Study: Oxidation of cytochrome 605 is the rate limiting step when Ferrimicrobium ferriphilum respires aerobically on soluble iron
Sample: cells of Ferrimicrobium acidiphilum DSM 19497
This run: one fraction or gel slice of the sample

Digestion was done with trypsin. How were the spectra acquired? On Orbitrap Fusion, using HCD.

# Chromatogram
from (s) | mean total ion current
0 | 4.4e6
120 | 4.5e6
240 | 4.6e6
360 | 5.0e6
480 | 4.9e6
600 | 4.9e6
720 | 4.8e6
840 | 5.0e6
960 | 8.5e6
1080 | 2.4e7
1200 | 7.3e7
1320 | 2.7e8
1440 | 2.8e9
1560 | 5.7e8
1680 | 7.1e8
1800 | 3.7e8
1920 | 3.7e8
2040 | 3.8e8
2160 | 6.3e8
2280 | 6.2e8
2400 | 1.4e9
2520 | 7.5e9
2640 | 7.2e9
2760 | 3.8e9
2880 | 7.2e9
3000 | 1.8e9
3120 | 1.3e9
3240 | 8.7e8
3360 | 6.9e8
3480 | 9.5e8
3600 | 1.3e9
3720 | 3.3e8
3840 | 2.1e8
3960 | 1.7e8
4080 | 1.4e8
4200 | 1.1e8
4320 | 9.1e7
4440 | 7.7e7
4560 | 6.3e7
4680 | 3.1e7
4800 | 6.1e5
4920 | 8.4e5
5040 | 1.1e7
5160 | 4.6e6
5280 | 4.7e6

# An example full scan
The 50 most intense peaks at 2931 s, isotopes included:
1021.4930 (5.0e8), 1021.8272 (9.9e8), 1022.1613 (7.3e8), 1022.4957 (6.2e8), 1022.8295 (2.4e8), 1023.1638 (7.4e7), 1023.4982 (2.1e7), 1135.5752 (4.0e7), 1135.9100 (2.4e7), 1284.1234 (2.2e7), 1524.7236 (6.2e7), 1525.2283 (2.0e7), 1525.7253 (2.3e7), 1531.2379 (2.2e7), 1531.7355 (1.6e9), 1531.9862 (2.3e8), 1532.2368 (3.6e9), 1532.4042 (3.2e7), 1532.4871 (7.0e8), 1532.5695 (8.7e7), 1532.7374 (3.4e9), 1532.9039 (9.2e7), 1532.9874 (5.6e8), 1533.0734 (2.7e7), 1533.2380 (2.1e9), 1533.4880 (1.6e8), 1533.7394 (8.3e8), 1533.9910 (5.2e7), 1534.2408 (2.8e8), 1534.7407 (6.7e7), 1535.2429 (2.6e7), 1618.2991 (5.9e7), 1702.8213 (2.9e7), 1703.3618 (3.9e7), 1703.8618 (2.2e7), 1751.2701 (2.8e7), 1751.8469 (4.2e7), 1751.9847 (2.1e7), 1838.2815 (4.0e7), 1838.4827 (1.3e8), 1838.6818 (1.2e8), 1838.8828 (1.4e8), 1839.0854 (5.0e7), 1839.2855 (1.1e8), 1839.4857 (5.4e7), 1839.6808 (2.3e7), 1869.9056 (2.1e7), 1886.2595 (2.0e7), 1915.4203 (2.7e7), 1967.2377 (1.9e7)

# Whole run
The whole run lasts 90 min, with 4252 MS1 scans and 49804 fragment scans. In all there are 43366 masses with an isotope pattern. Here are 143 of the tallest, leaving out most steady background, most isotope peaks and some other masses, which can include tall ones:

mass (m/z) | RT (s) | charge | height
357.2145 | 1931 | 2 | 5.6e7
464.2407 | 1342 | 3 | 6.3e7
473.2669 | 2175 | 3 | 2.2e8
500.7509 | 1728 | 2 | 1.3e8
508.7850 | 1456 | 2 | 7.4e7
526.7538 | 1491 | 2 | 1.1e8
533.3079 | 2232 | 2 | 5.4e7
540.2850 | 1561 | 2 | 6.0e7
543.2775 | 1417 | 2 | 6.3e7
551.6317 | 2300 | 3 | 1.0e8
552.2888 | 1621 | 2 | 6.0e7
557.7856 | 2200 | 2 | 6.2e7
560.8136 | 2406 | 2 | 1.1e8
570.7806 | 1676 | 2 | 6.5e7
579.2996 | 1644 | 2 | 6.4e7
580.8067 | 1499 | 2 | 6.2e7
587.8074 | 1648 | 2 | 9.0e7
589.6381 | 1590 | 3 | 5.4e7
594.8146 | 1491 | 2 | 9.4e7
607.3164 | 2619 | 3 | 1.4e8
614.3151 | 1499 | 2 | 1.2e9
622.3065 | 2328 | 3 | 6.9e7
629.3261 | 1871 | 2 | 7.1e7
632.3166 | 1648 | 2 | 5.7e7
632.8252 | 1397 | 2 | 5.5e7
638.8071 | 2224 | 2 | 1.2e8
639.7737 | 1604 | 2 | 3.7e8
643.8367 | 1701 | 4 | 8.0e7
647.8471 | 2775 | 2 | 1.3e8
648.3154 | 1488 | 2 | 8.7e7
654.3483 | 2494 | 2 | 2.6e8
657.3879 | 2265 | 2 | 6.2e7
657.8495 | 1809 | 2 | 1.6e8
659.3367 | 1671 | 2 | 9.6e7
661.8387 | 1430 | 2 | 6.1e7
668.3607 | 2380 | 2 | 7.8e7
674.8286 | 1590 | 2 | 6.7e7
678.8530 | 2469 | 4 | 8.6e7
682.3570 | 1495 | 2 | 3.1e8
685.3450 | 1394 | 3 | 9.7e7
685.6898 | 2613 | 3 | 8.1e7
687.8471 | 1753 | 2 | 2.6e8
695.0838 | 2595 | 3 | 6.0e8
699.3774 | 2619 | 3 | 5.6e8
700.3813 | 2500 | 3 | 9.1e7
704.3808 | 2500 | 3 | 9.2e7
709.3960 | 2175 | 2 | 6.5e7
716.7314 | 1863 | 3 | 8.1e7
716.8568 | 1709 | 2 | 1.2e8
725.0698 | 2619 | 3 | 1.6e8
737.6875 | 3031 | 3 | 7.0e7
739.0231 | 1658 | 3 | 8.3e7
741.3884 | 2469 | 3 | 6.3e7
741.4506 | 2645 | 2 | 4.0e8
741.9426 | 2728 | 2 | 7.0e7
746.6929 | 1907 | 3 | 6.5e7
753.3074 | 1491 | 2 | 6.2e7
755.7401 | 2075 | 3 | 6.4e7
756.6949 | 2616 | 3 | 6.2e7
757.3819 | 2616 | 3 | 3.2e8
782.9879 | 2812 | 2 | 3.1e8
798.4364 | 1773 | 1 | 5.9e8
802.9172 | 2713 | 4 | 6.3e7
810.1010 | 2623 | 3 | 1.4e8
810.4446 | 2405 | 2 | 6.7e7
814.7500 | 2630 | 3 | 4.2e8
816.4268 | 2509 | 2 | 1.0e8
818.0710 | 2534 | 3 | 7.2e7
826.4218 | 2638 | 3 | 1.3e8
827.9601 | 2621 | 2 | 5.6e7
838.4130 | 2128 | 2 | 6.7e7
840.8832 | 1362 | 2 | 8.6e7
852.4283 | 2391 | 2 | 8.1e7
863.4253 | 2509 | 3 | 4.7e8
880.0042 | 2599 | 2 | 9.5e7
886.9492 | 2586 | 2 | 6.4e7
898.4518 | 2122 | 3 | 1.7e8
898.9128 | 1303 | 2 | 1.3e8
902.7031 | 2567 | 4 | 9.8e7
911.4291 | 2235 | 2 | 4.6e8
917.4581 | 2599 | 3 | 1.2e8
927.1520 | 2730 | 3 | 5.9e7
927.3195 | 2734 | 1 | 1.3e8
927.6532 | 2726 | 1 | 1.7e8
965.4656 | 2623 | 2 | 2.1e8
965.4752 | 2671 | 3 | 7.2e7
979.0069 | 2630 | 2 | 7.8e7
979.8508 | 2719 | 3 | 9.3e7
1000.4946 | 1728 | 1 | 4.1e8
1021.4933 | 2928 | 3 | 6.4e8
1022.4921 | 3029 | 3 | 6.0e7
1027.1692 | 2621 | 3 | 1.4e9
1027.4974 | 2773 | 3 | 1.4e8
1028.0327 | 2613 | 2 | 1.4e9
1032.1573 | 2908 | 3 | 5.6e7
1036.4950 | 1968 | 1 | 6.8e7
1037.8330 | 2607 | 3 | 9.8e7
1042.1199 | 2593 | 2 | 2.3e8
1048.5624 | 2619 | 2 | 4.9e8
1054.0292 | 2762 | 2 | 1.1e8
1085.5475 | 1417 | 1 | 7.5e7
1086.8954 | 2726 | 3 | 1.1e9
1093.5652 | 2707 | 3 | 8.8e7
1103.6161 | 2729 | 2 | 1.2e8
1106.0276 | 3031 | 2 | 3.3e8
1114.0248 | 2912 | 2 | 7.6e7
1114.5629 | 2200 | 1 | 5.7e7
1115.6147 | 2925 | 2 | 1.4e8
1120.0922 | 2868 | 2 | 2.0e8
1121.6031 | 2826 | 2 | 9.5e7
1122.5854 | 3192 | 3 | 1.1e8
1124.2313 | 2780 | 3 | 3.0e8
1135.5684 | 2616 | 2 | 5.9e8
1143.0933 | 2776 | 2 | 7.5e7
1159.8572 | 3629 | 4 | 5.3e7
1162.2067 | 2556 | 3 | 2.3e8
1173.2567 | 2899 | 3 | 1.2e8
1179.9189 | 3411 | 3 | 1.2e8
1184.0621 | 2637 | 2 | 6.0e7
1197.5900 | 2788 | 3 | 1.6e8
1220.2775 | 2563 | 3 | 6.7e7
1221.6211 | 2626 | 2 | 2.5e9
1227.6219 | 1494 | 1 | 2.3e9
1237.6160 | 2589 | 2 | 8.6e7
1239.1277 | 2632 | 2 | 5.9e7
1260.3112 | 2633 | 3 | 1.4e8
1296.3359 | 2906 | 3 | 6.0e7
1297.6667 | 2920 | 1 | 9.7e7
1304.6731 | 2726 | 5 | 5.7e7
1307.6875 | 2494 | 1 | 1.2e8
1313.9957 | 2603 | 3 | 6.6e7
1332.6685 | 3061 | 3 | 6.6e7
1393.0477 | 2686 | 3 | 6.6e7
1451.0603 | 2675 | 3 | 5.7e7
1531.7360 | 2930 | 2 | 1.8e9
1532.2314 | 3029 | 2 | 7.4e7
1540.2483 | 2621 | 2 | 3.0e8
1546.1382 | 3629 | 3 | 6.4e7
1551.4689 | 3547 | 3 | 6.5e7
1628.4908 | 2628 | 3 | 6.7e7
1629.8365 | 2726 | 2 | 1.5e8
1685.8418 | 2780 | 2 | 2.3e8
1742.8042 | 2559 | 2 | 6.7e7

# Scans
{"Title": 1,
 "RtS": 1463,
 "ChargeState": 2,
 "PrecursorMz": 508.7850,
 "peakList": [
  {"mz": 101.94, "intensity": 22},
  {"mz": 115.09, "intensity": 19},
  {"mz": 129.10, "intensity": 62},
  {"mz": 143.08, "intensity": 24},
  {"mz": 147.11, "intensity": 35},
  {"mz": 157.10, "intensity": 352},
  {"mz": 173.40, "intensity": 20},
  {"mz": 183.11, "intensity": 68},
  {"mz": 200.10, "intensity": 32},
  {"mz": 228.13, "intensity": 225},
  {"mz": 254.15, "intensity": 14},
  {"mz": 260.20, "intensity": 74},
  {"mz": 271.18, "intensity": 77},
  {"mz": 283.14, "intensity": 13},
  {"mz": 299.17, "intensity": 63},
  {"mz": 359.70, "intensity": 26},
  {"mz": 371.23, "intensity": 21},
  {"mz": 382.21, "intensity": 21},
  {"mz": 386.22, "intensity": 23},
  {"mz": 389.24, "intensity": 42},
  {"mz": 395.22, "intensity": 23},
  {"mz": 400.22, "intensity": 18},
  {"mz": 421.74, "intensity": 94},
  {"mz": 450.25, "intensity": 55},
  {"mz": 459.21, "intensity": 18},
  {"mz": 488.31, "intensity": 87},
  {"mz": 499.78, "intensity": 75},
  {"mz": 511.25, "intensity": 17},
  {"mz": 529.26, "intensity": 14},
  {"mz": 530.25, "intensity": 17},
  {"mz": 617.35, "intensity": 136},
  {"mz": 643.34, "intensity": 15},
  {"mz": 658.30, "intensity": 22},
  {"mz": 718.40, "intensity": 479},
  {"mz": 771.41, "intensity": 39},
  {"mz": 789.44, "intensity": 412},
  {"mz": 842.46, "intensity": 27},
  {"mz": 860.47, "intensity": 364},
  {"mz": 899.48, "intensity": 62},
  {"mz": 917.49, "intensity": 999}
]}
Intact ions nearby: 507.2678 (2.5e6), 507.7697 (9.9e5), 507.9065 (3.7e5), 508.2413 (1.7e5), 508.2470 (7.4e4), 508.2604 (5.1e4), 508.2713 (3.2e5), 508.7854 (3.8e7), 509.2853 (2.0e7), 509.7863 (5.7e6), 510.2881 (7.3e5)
Candidates:
1) VGAATEVELK | 99%
Source protein: Chaperonin GroEL (groL2, A0A0D8FWT3)
Fragment annotation:
  115.09 int AA-CO
  129.10 a2
  143.08 int AA
  147.11 y1
  157.10 b2
  200.10 int GAA
  228.13 b3
  260.20 y2
  271.18 a4
  299.17 b4
  359.70 y6++
  371.23 y3-H2O
  382.21 b5-H2O
  386.22 y7-H2O++
  389.24 y3
  395.22 y7++
  400.22 b5
  421.74 y8-H2O++
  450.25 y9-H2O++
  459.21 int TEVE
  488.31 y4
  499.78 prec-H2O++
  511.25 b6-H2O
  529.26 b6
  617.35 y5
  718.40 y6
  789.44 y7
  842.46 y8-H2O
  860.47 y8
  899.48 y9-H2O
  917.49 y9

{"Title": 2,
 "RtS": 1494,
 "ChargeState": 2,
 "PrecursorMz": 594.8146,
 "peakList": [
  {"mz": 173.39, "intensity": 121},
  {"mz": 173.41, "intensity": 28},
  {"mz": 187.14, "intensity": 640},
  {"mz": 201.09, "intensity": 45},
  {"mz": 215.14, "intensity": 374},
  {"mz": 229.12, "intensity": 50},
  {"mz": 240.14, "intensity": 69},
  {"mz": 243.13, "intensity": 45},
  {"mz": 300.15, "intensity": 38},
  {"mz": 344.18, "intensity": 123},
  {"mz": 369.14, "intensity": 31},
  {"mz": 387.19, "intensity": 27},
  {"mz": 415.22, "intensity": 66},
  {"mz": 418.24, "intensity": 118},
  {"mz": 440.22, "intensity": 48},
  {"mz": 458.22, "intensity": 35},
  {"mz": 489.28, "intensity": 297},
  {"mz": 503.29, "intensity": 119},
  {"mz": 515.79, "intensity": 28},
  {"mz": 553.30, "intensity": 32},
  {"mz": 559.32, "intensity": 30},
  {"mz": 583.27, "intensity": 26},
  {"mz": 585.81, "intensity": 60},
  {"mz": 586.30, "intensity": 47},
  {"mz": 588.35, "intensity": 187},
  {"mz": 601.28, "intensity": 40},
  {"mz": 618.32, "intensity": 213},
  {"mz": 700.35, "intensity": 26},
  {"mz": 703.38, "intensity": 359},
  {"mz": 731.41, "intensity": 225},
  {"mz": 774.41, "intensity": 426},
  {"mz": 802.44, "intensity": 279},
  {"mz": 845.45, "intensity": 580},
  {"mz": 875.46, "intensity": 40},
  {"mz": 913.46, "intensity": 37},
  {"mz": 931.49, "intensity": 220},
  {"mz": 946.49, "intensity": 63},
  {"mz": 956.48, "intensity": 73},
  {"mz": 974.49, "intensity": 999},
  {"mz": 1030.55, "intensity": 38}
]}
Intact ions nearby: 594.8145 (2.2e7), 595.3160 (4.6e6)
Candidates:
1) TLEAADVAATAR | 99%
Source protein: Putative zinc ribbon domain protein (FEAC_15470, A0A0D8FU14)
Fragment annotation:
  187.14 a2
  201.09 int EA
  215.14 b2
  243.13 int LE
  344.18 b3
  415.22 b4
  418.24 y4
  489.28 y5
  583.27 b6-H2O
  585.81 prec-H2O++
  586.30 prec-NH3++
  588.35 y6
  601.28 b6
  700.35 b7
  703.38 y7
  774.41 y8
  845.45 y9
  956.48 y10-H2O
  974.49 y10

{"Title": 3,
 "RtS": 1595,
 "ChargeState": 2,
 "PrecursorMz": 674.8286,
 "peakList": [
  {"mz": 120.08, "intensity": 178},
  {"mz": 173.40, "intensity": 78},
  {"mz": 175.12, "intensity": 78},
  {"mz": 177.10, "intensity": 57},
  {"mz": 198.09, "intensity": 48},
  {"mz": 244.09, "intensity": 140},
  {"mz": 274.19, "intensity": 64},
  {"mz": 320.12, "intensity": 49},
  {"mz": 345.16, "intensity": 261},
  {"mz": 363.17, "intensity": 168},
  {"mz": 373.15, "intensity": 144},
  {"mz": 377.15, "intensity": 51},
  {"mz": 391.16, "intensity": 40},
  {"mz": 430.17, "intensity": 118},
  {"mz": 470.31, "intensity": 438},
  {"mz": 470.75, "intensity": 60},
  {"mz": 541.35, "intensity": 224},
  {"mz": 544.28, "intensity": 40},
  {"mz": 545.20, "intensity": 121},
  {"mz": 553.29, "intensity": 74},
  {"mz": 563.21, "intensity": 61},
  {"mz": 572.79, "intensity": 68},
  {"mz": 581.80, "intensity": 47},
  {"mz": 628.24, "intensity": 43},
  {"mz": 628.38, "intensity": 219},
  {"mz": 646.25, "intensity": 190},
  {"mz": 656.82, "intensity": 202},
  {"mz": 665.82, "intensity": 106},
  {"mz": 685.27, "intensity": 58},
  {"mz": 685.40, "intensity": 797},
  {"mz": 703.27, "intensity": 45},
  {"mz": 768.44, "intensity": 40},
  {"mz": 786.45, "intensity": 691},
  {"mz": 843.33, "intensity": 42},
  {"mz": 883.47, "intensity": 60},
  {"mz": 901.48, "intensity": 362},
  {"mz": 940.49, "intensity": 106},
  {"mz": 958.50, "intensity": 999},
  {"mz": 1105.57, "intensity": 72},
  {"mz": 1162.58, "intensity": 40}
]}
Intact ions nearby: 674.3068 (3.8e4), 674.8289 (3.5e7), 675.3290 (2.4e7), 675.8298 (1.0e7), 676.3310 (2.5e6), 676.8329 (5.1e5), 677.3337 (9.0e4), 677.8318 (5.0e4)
Candidates:
1) EGGFGDTGSAPVVR | 99%
Source protein: Penicillin-binding protein PbpB (pbpB1, A0A0D8FXR8)
Fragment annotation:
  120.08 Imm-F
  175.12 y1
  244.09 b3
  274.19 y2
  320.12 int FGD
  363.17 a4
  373.15 b4-H2O
  377.15 int GFGD
  391.16 b4
  430.17 b5-H2O
  470.31 y4
  470.75 y10-H2O++
  541.35 y5
  544.28 y11-H2O++
  545.20 b6-H2O
  553.29 y11++
  563.21 b6
  572.79 y12-H2O++
  581.80 y12++
  628.38 y6
  646.25 b7-H2O
  665.82 prec-H2O++
  685.40 y7
  703.27 b8-H2O
  768.44 y8-H2O
  786.45 y8
  883.47 y9-H2O
  901.48 y9
  940.49 y10-H2O
  958.50 y10
  1105.57 y11
  1162.58 y12

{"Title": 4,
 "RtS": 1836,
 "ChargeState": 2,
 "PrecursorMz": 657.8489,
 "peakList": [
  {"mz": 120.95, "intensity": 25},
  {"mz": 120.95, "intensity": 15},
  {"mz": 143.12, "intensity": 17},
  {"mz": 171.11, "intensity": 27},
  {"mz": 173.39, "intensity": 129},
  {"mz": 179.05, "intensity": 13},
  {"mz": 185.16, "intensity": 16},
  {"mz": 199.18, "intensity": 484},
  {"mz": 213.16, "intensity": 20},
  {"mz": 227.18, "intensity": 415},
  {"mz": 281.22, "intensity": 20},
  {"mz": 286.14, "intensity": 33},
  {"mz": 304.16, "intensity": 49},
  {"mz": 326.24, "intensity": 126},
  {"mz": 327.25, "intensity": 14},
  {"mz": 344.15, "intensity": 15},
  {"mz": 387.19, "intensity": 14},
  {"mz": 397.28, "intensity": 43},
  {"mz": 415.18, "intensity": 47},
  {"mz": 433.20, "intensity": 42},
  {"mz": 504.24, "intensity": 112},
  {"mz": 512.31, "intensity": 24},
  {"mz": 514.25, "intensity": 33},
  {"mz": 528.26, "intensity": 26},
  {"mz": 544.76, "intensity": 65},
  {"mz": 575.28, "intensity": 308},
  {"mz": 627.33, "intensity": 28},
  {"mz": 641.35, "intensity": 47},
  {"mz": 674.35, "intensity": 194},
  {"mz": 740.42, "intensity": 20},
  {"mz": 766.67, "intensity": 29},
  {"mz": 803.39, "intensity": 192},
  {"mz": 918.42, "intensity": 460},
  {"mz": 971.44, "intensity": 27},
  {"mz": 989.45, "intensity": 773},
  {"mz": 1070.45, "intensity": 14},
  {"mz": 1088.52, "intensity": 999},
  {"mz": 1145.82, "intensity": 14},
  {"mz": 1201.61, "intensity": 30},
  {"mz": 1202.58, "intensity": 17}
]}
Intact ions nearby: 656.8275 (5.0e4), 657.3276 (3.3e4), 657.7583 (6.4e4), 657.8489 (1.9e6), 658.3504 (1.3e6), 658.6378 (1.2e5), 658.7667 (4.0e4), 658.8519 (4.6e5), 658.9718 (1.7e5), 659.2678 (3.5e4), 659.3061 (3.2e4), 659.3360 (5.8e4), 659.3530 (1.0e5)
Candidates:
1) LIVADEVAAEER | 99%
Source protein: DNA-directed RNA polymerase subunit alpha (rpoA, A0A0D8FWV2)
Fragment annotation:
  143.12 int VA-CO
  171.11 int VA
  185.16 int IV-CO
  199.18 a2
  213.16 int IV
  227.18 b2
  286.14 int VAD
  304.16 y2
  326.24 b3
  344.15 int DEV
  397.28 b4
  415.18 int VADE
  433.20 y3
  504.24 y4
  512.31 b5
  544.76 y10++
  575.28 y5
  641.35 b6
  674.35 y6
  740.42 b7
  803.39 y7
  918.42 y8
  971.44 y9-H2O
  989.45 y9
  1088.52 y10
  1201.61 y11

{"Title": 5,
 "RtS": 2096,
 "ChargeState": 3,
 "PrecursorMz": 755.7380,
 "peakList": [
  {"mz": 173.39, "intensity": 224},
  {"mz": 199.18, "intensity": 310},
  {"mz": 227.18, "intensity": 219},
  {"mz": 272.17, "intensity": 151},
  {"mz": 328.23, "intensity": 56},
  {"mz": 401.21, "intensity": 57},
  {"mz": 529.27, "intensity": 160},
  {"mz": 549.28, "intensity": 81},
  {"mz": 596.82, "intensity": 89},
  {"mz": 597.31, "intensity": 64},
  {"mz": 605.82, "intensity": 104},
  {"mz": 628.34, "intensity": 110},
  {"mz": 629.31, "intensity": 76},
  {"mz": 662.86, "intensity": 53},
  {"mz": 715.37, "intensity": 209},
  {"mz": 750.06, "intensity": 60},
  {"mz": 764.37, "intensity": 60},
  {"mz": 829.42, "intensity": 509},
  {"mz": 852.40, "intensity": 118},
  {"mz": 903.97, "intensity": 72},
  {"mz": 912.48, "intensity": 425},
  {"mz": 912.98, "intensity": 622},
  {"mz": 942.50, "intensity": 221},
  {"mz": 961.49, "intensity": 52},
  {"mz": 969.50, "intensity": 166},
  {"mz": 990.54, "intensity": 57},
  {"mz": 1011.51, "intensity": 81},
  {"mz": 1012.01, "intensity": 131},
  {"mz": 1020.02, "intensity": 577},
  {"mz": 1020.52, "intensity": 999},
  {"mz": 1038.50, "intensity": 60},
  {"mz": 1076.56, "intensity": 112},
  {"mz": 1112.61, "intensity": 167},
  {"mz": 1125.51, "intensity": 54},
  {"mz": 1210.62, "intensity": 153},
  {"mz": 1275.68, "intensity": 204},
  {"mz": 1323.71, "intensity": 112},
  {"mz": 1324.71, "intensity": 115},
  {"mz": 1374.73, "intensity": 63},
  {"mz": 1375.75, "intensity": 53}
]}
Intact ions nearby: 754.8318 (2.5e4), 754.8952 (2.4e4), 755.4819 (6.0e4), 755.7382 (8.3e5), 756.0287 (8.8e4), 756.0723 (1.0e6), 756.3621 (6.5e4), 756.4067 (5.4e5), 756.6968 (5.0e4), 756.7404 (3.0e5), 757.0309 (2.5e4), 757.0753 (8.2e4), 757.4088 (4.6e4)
Candidates:
1) ILTNPSQHVYGLINSVQEPR | 99%
Source protein: Multiple sugar-binding protein (msmE, A0A0D8FU92)
Fragment annotation:
  199.18 a2
  227.18 b2
  272.17 y2
  328.23 b3
  401.21 y3
  529.27 y4
  549.28 int PSQHV
  596.82 b11-H2O++
  597.31 b11-NH3++
  605.82 b11++
  628.34 y5
  715.37 y6
  750.06 prec-NH3+++
  829.42 y7
  903.97 y16-NH3++
  912.48 y16++
  912.98 y16++ iso1
  942.50 y8
  969.50 y17++
  990.54 b9
  1011.51 y18-NH3++
  1012.01 y18-NH3++ iso1
  1020.02 y18++
  1020.52 y18++ iso1
  1076.56 y19++
  1112.61 y10
  1210.62 b11
  1275.68 y11
  1323.71 b12
  1324.71 b12 iso1
  1374.73 y12

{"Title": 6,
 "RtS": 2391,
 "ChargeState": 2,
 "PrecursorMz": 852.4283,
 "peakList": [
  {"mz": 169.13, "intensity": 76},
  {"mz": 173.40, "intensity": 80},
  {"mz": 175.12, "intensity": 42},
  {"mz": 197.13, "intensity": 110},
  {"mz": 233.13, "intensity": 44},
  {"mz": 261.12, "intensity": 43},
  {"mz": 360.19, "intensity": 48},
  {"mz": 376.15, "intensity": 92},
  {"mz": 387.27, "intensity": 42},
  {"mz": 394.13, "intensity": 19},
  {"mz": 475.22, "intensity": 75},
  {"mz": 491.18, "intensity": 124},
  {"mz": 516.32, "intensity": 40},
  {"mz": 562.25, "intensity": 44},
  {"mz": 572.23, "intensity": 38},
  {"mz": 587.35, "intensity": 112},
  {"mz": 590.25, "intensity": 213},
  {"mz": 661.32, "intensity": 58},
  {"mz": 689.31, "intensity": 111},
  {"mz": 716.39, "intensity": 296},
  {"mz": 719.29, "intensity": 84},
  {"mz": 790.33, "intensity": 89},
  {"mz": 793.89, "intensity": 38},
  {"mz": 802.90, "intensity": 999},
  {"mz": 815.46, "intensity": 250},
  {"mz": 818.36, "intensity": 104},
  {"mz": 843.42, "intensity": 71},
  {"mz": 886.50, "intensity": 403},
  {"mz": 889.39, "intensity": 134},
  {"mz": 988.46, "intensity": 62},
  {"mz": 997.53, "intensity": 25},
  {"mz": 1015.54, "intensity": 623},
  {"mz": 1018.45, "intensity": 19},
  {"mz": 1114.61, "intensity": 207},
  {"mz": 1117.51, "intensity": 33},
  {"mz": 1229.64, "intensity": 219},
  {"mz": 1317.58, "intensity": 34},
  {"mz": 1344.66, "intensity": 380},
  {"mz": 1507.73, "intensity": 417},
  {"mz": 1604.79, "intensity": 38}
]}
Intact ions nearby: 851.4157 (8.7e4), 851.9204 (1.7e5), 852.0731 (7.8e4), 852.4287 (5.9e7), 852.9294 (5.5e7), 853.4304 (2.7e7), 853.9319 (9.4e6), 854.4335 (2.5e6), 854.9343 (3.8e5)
Candidates:
1) VPYDDVEAVEAEIVR | 99%
Source protein: L-lysine--8-amino-7-oxononanoate transaminase (bioK2, A0A0D8FS89)
Fragment annotation:
  169.13 a2
  175.12 y1
  197.13 b2
  233.13 int PY-CO
  261.12 int PY
  360.19 b3
  376.15 int PYD
  387.27 y3
  394.13 int YDD
  475.22 b4
  491.18 int PYDD
  516.32 y4
  562.25 a5
  572.23 b5-H2O
  587.35 y5
  590.25 b5
  661.32 a6
  689.31 b6
  716.39 y6
  719.29 int PYDDVE
  793.89 y14-H2O++
  802.90 y14++
  815.46 y7
  818.36 b7
  843.42 prec-H2O++
  886.50 y8
  889.39 b8
  988.46 b9
  997.53 y9-H2O
  1015.54 y9
  1114.61 y10
  1117.51 b10
  1229.64 y11
  1317.58 b12
  1344.66 y12
  1507.73 y13
  1604.79 y14

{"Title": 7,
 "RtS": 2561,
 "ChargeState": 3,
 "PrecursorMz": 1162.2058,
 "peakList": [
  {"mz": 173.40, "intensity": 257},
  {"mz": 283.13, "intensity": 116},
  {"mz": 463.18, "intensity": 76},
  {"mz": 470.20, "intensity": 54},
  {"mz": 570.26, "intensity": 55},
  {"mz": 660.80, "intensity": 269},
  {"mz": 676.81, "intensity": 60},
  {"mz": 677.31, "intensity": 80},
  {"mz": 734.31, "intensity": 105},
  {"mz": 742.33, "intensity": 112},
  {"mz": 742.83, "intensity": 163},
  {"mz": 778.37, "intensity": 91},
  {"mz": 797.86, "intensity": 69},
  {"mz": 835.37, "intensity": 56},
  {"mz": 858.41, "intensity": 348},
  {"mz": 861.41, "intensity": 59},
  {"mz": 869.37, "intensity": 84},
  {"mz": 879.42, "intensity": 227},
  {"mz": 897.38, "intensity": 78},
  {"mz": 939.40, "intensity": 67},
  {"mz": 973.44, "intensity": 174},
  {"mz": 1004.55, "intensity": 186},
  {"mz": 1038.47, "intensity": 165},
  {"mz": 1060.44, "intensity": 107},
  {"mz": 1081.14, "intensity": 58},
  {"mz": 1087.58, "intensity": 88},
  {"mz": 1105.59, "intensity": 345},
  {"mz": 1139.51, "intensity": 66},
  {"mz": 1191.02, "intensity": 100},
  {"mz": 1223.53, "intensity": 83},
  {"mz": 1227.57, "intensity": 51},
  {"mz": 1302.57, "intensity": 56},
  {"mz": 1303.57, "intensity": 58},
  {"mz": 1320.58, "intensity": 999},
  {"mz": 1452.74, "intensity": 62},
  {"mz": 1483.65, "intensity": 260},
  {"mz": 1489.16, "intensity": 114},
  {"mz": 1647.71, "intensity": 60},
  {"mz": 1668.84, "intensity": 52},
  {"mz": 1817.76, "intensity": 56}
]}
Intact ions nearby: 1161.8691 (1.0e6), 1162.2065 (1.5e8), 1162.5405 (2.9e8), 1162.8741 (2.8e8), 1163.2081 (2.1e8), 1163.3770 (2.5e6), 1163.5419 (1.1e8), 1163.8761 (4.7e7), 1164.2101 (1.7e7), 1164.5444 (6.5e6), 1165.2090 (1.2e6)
Candidates:
1) LLPPFATTYTPSYSGAGGGYYPSYDPNGHAVTY | 90%
Source protein: cytochrome-c oxidase (ctaC2, A0A0D8FR91)
Fragment annotation:
  283.13 y2
  463.18 int PSYD
  660.80 y12++
  742.33 y13++
  742.83 y13++ iso1
  858.41 y8
  973.44 y9
  1004.55 b9
  1087.58 b10-H2O
  1105.59 b10
  1223.53 y11
  1302.57 y12-H2O
  1303.57 y12-H2O iso1
  1320.58 y12
  1452.74 b13
  1483.65 y13
  1817.76 y17

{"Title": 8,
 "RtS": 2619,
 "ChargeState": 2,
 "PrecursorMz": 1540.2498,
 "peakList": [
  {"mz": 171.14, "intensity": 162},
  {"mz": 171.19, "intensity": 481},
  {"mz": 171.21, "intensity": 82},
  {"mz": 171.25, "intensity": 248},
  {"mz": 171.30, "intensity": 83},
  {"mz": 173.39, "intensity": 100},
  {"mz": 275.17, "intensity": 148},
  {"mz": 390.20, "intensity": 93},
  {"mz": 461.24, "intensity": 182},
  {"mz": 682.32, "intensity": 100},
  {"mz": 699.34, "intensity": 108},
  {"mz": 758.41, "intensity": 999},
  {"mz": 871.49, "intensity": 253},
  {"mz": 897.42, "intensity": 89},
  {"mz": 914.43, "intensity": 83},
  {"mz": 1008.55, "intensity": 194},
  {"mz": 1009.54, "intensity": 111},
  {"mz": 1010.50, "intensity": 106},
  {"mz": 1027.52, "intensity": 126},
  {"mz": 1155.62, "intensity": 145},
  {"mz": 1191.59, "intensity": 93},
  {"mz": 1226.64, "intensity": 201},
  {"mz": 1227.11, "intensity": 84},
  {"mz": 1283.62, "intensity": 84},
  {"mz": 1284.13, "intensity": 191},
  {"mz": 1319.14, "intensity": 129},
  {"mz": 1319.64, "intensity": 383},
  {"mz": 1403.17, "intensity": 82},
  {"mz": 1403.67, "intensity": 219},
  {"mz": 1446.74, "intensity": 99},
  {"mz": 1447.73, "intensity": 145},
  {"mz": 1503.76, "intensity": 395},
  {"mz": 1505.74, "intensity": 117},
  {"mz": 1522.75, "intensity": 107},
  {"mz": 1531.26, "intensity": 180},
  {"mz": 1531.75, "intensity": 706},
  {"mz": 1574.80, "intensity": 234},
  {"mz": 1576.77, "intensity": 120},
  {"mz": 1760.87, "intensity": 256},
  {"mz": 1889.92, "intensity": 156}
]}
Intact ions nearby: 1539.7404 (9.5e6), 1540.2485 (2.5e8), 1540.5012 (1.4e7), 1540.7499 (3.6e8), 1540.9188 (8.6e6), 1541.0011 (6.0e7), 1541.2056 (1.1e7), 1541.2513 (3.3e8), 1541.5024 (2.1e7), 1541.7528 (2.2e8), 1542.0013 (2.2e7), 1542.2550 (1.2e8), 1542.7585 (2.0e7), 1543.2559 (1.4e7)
Candidates:
1) ANGSIANASGALYEWAGGYAFHLPTVADAGK | 99%
Source protein: Uncharacterized protein (FEAC_09450, A0A0D8FVC6)
Fragment annotation:
  275.17 y3
  390.20 y4
  461.24 y5
  682.32 b8-NH3
  699.34 b8
  758.41 y8
  871.49 y9
  897.42 b11-NH3
  914.43 b11
  1008.55 y10
  1010.50 b12-NH3
  1027.52 b12
  1155.62 y11
  1283.62 y25++
  1284.13 y25++ iso1
  1319.14 y26++
  1319.64 y26++ iso1
  1403.17 b28++
  1403.67 b28++ iso1
  1446.74 y14
  1447.73 y29++
  1503.76 y15
  1531.26 prec-H2O++
  1531.75 prec-NH3++
  1574.80 y16
  1760.87 y17
  1889.92 y18

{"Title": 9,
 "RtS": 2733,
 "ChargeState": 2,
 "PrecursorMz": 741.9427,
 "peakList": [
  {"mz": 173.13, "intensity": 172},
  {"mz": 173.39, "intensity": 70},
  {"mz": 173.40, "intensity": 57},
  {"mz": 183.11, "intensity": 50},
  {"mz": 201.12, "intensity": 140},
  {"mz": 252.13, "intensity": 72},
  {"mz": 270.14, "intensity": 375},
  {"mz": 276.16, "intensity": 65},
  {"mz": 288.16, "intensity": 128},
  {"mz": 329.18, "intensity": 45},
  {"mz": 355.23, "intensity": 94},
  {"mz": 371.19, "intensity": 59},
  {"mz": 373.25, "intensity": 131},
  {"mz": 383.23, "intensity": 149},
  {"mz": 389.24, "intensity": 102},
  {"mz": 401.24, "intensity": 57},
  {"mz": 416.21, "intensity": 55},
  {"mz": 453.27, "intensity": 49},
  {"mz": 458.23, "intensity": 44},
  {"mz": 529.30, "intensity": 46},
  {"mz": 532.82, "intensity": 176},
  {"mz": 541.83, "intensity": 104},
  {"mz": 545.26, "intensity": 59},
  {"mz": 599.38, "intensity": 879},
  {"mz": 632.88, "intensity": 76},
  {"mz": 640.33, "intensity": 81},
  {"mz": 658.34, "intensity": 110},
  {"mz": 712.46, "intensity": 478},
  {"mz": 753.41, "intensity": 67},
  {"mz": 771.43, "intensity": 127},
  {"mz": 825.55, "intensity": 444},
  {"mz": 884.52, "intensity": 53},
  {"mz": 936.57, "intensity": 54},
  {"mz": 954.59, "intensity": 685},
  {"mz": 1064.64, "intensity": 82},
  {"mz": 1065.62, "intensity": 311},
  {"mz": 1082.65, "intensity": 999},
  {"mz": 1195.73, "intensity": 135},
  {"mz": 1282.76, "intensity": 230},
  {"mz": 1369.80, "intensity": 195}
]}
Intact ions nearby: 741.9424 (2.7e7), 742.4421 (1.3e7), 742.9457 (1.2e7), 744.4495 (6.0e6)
Candidates:
1) ISSIQQ(+0.98)LLPLLEK | 99%
Source protein: Chaperonin GroEL (groEL2, A0A0D8FX83)
Fragment annotation:
  173.13 a2
  183.11 b2-H2O
  201.12 b2
  270.14 b3-H2O
  276.16 y2
  288.16 b3
  329.18 int SIQ
  371.19 int IQQ(+0.98)
  373.25 a4
  383.23 b4-H2O
  389.24 y3
  401.24 b4
  416.21 int SSIQ
  453.27 int Q(+0.98)LLP
  458.23 int SIQQ(+0.98)
  529.30 b5
  532.82 y9-H2O++
  541.83 y9++
  599.38 y5
  632.88 y11-H2O++
  640.33 b6-H2O
  658.34 b6
  712.46 y6
  753.41 b7-H2O
  771.43 b7
  825.55 y7
  884.52 b8
  954.59 y8
  1064.64 y9-H2O
  1065.62 y9-NH3
  1082.65 y9
  1195.73 y10
  1282.76 y11
  1369.80 y12

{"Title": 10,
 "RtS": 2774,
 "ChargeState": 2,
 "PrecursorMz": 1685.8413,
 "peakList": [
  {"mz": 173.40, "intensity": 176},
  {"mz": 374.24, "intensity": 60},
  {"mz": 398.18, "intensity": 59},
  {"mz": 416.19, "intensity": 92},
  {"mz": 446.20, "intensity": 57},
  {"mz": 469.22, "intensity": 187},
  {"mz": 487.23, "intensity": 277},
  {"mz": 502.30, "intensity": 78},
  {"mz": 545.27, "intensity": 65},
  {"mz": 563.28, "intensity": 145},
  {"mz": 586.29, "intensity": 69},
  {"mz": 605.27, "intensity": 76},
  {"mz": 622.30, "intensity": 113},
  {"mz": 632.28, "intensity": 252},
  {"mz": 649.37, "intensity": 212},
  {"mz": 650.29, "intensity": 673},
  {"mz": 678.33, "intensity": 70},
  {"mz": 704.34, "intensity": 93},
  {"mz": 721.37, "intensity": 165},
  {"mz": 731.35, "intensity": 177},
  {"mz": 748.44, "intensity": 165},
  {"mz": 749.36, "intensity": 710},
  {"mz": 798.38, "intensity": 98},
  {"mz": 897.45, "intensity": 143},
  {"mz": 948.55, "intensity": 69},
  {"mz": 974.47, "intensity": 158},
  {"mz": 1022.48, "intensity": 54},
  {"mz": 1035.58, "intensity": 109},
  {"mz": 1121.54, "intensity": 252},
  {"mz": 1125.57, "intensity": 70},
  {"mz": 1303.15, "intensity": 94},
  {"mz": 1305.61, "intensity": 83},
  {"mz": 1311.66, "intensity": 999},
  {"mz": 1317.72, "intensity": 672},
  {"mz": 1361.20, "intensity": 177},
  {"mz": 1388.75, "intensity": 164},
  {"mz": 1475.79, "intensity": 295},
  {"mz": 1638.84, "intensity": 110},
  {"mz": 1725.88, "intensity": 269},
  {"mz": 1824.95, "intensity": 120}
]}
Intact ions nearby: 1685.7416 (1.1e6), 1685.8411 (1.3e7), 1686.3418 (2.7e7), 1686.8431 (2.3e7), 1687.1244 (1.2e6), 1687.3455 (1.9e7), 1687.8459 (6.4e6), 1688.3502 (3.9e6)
Candidates:
1) SAWAAYVPGAFPDNVVSYSAPNASTVVFQLNK | 99%
Source protein: Periplasmic oligopeptide-binding protein (oppA, A0A0D8FXN5)
Fragment annotation:
  374.24 y3
  398.18 b4-H2O
  416.19 b4
  469.22 b5-H2O
  487.23 b5
  502.30 y4
  622.30 a6
  632.28 b6-H2O
  649.37 y5
  650.29 b6
  721.37 a7
  731.35 b7-H2O
  748.44 y6
  749.36 b7
  948.55 y8
  974.47 b10
  1035.58 y9
  1121.54 b11
  1125.57 y21++
  1303.15 y25-NH3++
  1311.66 y25++
  1317.72 y12
  1361.20 y26++
  1388.75 y13
  1475.79 y14
  1638.84 y15
  1725.88 y16
  1824.95 y17

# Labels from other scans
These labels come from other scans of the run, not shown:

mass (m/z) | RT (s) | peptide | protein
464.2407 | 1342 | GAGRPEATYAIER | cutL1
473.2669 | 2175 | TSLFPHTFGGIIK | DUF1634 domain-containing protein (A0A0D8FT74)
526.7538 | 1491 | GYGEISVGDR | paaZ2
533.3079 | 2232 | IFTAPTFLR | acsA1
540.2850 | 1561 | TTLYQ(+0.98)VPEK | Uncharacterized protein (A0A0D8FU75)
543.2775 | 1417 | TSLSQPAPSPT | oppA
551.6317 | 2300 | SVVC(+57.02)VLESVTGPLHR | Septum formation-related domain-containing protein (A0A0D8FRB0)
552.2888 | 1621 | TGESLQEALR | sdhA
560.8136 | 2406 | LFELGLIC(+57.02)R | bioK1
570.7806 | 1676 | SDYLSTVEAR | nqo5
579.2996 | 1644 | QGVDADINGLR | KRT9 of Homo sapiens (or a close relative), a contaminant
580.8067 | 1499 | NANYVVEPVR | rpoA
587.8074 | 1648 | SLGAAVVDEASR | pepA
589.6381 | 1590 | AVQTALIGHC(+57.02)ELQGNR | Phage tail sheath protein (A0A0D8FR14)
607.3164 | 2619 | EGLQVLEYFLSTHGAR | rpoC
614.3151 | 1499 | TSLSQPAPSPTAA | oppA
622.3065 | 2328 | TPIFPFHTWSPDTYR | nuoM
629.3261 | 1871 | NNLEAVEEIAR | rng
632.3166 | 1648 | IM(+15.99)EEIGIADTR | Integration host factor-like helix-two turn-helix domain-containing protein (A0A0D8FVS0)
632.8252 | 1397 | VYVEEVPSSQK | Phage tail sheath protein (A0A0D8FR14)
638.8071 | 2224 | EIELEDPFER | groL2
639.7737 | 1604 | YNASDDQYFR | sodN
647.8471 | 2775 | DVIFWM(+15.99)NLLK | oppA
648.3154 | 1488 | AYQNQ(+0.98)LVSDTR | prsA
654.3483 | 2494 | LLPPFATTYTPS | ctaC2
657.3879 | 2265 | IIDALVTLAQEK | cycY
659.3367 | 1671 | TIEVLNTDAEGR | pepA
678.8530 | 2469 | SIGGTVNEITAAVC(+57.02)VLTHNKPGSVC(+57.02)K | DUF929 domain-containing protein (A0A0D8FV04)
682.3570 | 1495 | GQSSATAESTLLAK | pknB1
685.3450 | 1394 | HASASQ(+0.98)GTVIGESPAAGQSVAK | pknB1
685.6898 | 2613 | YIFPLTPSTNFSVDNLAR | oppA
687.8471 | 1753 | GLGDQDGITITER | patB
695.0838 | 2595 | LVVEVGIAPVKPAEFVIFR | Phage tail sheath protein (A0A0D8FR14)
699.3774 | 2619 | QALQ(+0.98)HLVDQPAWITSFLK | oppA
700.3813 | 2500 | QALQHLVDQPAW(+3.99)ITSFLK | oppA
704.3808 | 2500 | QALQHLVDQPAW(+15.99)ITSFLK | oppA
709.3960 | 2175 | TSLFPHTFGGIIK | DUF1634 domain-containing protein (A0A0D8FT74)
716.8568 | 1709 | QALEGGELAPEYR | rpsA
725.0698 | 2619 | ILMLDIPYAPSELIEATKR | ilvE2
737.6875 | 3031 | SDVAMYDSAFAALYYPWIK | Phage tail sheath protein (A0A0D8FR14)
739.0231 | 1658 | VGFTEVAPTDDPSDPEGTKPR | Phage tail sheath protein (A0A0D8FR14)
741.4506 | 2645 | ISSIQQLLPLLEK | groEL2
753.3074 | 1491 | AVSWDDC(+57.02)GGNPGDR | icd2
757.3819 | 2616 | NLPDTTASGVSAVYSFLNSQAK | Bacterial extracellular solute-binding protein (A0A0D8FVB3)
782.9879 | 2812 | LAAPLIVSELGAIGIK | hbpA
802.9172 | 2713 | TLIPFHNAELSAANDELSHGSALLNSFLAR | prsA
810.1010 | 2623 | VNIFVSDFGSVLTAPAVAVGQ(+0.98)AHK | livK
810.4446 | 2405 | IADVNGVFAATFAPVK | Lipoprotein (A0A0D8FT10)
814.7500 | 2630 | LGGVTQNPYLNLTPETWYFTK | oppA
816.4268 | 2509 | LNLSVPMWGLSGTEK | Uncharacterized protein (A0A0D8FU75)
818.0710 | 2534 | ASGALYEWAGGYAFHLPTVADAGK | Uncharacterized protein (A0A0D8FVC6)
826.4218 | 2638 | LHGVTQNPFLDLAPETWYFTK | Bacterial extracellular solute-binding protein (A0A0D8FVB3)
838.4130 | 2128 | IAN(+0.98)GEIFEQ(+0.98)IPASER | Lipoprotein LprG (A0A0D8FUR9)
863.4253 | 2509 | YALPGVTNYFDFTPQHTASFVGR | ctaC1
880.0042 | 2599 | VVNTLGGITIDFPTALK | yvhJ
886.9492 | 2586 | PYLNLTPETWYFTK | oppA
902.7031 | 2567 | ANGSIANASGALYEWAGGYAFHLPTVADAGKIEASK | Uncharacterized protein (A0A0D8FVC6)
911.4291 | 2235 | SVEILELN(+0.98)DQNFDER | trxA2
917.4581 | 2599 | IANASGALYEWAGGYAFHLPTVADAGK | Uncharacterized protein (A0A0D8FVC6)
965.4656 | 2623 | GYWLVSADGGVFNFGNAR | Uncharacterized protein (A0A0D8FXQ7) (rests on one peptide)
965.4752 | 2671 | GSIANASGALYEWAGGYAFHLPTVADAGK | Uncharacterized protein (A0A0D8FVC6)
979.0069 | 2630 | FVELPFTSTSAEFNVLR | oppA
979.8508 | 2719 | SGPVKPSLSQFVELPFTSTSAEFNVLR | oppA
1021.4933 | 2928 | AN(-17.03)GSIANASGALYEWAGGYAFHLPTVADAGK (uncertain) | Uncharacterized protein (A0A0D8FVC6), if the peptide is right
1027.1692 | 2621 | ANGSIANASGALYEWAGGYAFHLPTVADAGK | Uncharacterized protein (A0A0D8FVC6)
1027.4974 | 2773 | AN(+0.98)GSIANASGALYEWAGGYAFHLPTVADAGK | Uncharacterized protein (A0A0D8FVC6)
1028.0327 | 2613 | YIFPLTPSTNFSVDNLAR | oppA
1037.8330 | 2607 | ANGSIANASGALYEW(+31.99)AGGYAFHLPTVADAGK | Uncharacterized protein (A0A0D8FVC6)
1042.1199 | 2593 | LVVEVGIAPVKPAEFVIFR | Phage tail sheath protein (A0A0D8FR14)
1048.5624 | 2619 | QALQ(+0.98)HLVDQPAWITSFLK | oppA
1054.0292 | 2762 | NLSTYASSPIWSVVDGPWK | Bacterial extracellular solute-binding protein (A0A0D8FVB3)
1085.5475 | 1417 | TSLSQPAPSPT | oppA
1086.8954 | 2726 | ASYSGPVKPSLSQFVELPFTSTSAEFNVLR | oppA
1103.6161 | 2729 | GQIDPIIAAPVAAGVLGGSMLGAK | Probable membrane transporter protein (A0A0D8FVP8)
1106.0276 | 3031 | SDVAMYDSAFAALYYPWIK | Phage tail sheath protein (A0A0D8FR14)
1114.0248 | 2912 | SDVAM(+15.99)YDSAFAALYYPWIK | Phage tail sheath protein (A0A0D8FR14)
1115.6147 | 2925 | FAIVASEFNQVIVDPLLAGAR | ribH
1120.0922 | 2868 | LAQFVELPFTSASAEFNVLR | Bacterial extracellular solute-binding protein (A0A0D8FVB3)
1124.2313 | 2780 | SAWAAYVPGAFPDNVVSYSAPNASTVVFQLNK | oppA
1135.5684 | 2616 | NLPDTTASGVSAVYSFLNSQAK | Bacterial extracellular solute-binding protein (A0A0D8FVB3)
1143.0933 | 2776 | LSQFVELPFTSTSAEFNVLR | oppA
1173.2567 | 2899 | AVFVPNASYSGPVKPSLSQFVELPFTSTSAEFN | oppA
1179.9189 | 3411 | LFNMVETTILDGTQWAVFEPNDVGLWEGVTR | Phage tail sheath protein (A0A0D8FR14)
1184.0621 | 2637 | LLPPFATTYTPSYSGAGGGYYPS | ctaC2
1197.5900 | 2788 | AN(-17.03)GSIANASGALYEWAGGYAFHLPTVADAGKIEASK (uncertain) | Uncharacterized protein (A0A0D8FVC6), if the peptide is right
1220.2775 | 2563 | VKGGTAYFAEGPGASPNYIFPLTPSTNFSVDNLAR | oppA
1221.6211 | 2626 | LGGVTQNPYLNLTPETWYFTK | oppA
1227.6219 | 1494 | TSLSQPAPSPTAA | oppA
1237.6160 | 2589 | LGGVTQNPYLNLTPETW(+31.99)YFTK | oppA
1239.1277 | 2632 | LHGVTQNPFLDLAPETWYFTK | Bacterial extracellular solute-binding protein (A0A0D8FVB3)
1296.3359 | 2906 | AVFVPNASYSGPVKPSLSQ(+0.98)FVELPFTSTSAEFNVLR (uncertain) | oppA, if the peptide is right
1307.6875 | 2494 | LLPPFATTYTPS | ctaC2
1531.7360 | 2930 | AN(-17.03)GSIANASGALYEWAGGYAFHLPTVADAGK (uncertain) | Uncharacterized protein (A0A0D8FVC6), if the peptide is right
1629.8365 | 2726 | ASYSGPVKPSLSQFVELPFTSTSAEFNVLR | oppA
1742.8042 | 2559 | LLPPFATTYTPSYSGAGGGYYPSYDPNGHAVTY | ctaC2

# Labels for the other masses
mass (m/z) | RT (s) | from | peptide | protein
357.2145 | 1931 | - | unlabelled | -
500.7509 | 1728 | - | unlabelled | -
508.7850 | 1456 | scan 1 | VGAATEVELK | groL2
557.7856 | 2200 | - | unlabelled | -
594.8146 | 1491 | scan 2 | TLEAADVAATAR | Putative zinc ribbon domain protein (A0A0D8FU14)
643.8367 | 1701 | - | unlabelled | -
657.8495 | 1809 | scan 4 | LIVADEVAAEER | rpoA
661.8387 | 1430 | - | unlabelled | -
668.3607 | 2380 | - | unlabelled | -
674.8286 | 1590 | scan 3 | EGGFGDTGSAPVVR | pbpB1
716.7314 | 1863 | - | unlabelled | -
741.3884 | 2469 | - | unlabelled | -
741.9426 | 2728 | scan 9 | ISSIQQ(+0.98)LLPLLEK | groEL2
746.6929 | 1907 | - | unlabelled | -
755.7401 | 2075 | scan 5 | ILTNPSQHVYGLINSVQEPR | msmE
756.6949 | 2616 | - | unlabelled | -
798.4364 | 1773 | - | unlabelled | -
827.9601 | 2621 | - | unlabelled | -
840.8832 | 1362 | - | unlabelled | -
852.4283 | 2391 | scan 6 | VPYDDVEAVEAEIVR | bioK2
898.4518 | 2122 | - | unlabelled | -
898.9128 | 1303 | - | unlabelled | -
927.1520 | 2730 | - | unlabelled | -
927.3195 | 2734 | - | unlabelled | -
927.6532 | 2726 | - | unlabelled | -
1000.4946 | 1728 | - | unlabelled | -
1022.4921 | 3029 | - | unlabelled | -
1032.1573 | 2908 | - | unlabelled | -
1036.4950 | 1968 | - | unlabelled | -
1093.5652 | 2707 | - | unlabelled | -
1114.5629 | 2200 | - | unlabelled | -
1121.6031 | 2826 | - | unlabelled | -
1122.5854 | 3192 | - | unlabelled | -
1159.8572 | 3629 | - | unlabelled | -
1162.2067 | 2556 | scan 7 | LLPPFATTYTPSYSGAGGGYYPSYDPNGHAVTY | ctaC2
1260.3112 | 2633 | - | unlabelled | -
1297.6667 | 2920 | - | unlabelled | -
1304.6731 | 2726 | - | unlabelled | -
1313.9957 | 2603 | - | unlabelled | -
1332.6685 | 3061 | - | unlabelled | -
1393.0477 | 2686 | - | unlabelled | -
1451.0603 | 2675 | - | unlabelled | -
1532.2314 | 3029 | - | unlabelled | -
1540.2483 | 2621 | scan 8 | ANGSIANASGALYEWAGGYAFHLPTVADAGK | Uncharacterized protein (A0A0D8FVC6)
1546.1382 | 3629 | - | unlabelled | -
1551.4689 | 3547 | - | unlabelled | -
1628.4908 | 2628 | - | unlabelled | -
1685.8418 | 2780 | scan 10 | SAWAAYVPGAFPDNVVSYSAPNASTVVFQLNK | oppA

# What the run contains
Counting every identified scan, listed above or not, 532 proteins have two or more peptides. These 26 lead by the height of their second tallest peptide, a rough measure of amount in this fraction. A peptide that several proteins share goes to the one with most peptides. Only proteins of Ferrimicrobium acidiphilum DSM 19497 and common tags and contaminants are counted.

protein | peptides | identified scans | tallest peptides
Periplasmic oligopeptide-binding protein (oppA, A0A0D8FXN5) | 110 | 1456 | 2.5e9 1.4e9 1.2e9
Phage tail sheath protein (FEAC_28460, A0A0D8FR14) | 36 | 1113 | 6.0e8 3.3e8 1.2e8
cytochrome-c oxidase (ctaC2, A0A0D8FR91) | 27 | 176 | 4.3e8 2.6e8 6.0e7
Bacterial extracellular solute-binding protein (FEAC_09250, A0A0D8FVB3) | 20 | 204 | 5.9e8 2.0e8 1.3e8
Uncharacterized protein (FEAC_09450, A0A0D8FVC6) | 24 | 1091 | 1.4e9 1.6e8 1.2e8
non-specific serine/threonine protein kinase (pknB1, A0A0D8FTE6) | 16 | 72 | 3.1e8 9.7e7 1.5e7
Probable cytosol aminopeptidase (pepA, A0A0D8FY16) | 11 | 51 | 9.6e7 9.0e7 4.3e7
Chaperonin GroEL (groL2, A0A0D8FWT3) | 22 | 116 | 1.2e8 7.4e7 1.1e7
Foldase protein PrsA (prsA, A0A0D8FUV8) | 9 | 27 | 8.7e7 6.3e7 1.4e7
DNA-directed RNA polymerase subunit alpha (rpoA, A0A0D8FWV2) | 11 | 80 | 1.6e8 6.2e7 1.6e7
Uncharacterized protein (FEAC_24950, A0A0D8FU75) | 9 | 62 | 1.0e8 6.0e7 1.2e7
Isocitrate dehydrogenase [NADP] (icd2, A0A0D8FUQ2) | 15 | 91 | 6.2e7 4.9e7 2.1e7
Multiple sugar-binding protein (msmE, A0A0D8FU92) | 11 | 69 | 6.4e7 4.9e7 7.2e6
Lipoprotein (FEAC_17750, A0A0D8FT10) | 17 | 84 | 6.7e7 4.2e7 7.0e6
Integration host factor-like helix-two turn-helix domain-containing protein (FEAC_19520, A0A0D8FVS0) | 4 | 17 | 5.7e7 4.1e7 1.1e6
L-lysine--8-amino-7-oxononanoate transaminase (bioK2, A0A0D8FS89) | 5 | 41 | 8.1e7 3.7e7 1.2e7
Phosphoenolpyruvate carboxykinase [GTP] (pckG, A0A0D8FW99) | 5 | 31 | 4.3e7 3.4e7 1.2e6
L-glyceraldehyde 3-phosphate reductase (gpr1, A0A0D8FWV0) | 3 | 14 | 3.8e7 3.4e7 2.6e6
Acetate--CoA ligase (acsA2, A0A0D8FRT3) | 7 | 40 | 3.8e7 3.3e7 1.1e6
Succinate dehydrogenase flavoprotein subunit (sdhA, A0A0D8FVX5) | 6 | 30 | 6.0e7 3.1e7 1.0e7
Heme-binding protein A (hbpA, A0A0D8FTQ9) | 19 | 205 | 3.1e8 2.9e7 1.3e7
L-lysine--8-amino-7-oxononanoate transaminase (bioK1, A0A0D8FYE0) | 10 | 49 | 1.1e8 2.8e7 4.1e6
Bacterial extracellular solute-binding protein (FEAC_02050, A0A0D8FX36) | 18 | 142 | 4.2e7 2.7e7 1.0e7
Cytochrome c oxidase subunit 1 (ctaD2, A0A0D8FS82) | 10 | 59 | 2.8e7 2.6e7 1.9e7
Keratin, type I cytoskeletal 10 (KRT10, P13645, Homo sapiens), a common contaminant | 7 | 36 | 5.4e7 2.5e7 1.4e7
Chaperonin GroEL (groEL2, A0A0D8FX83) | 9 | 63 | 4.0e8 2.4e7 1.3e7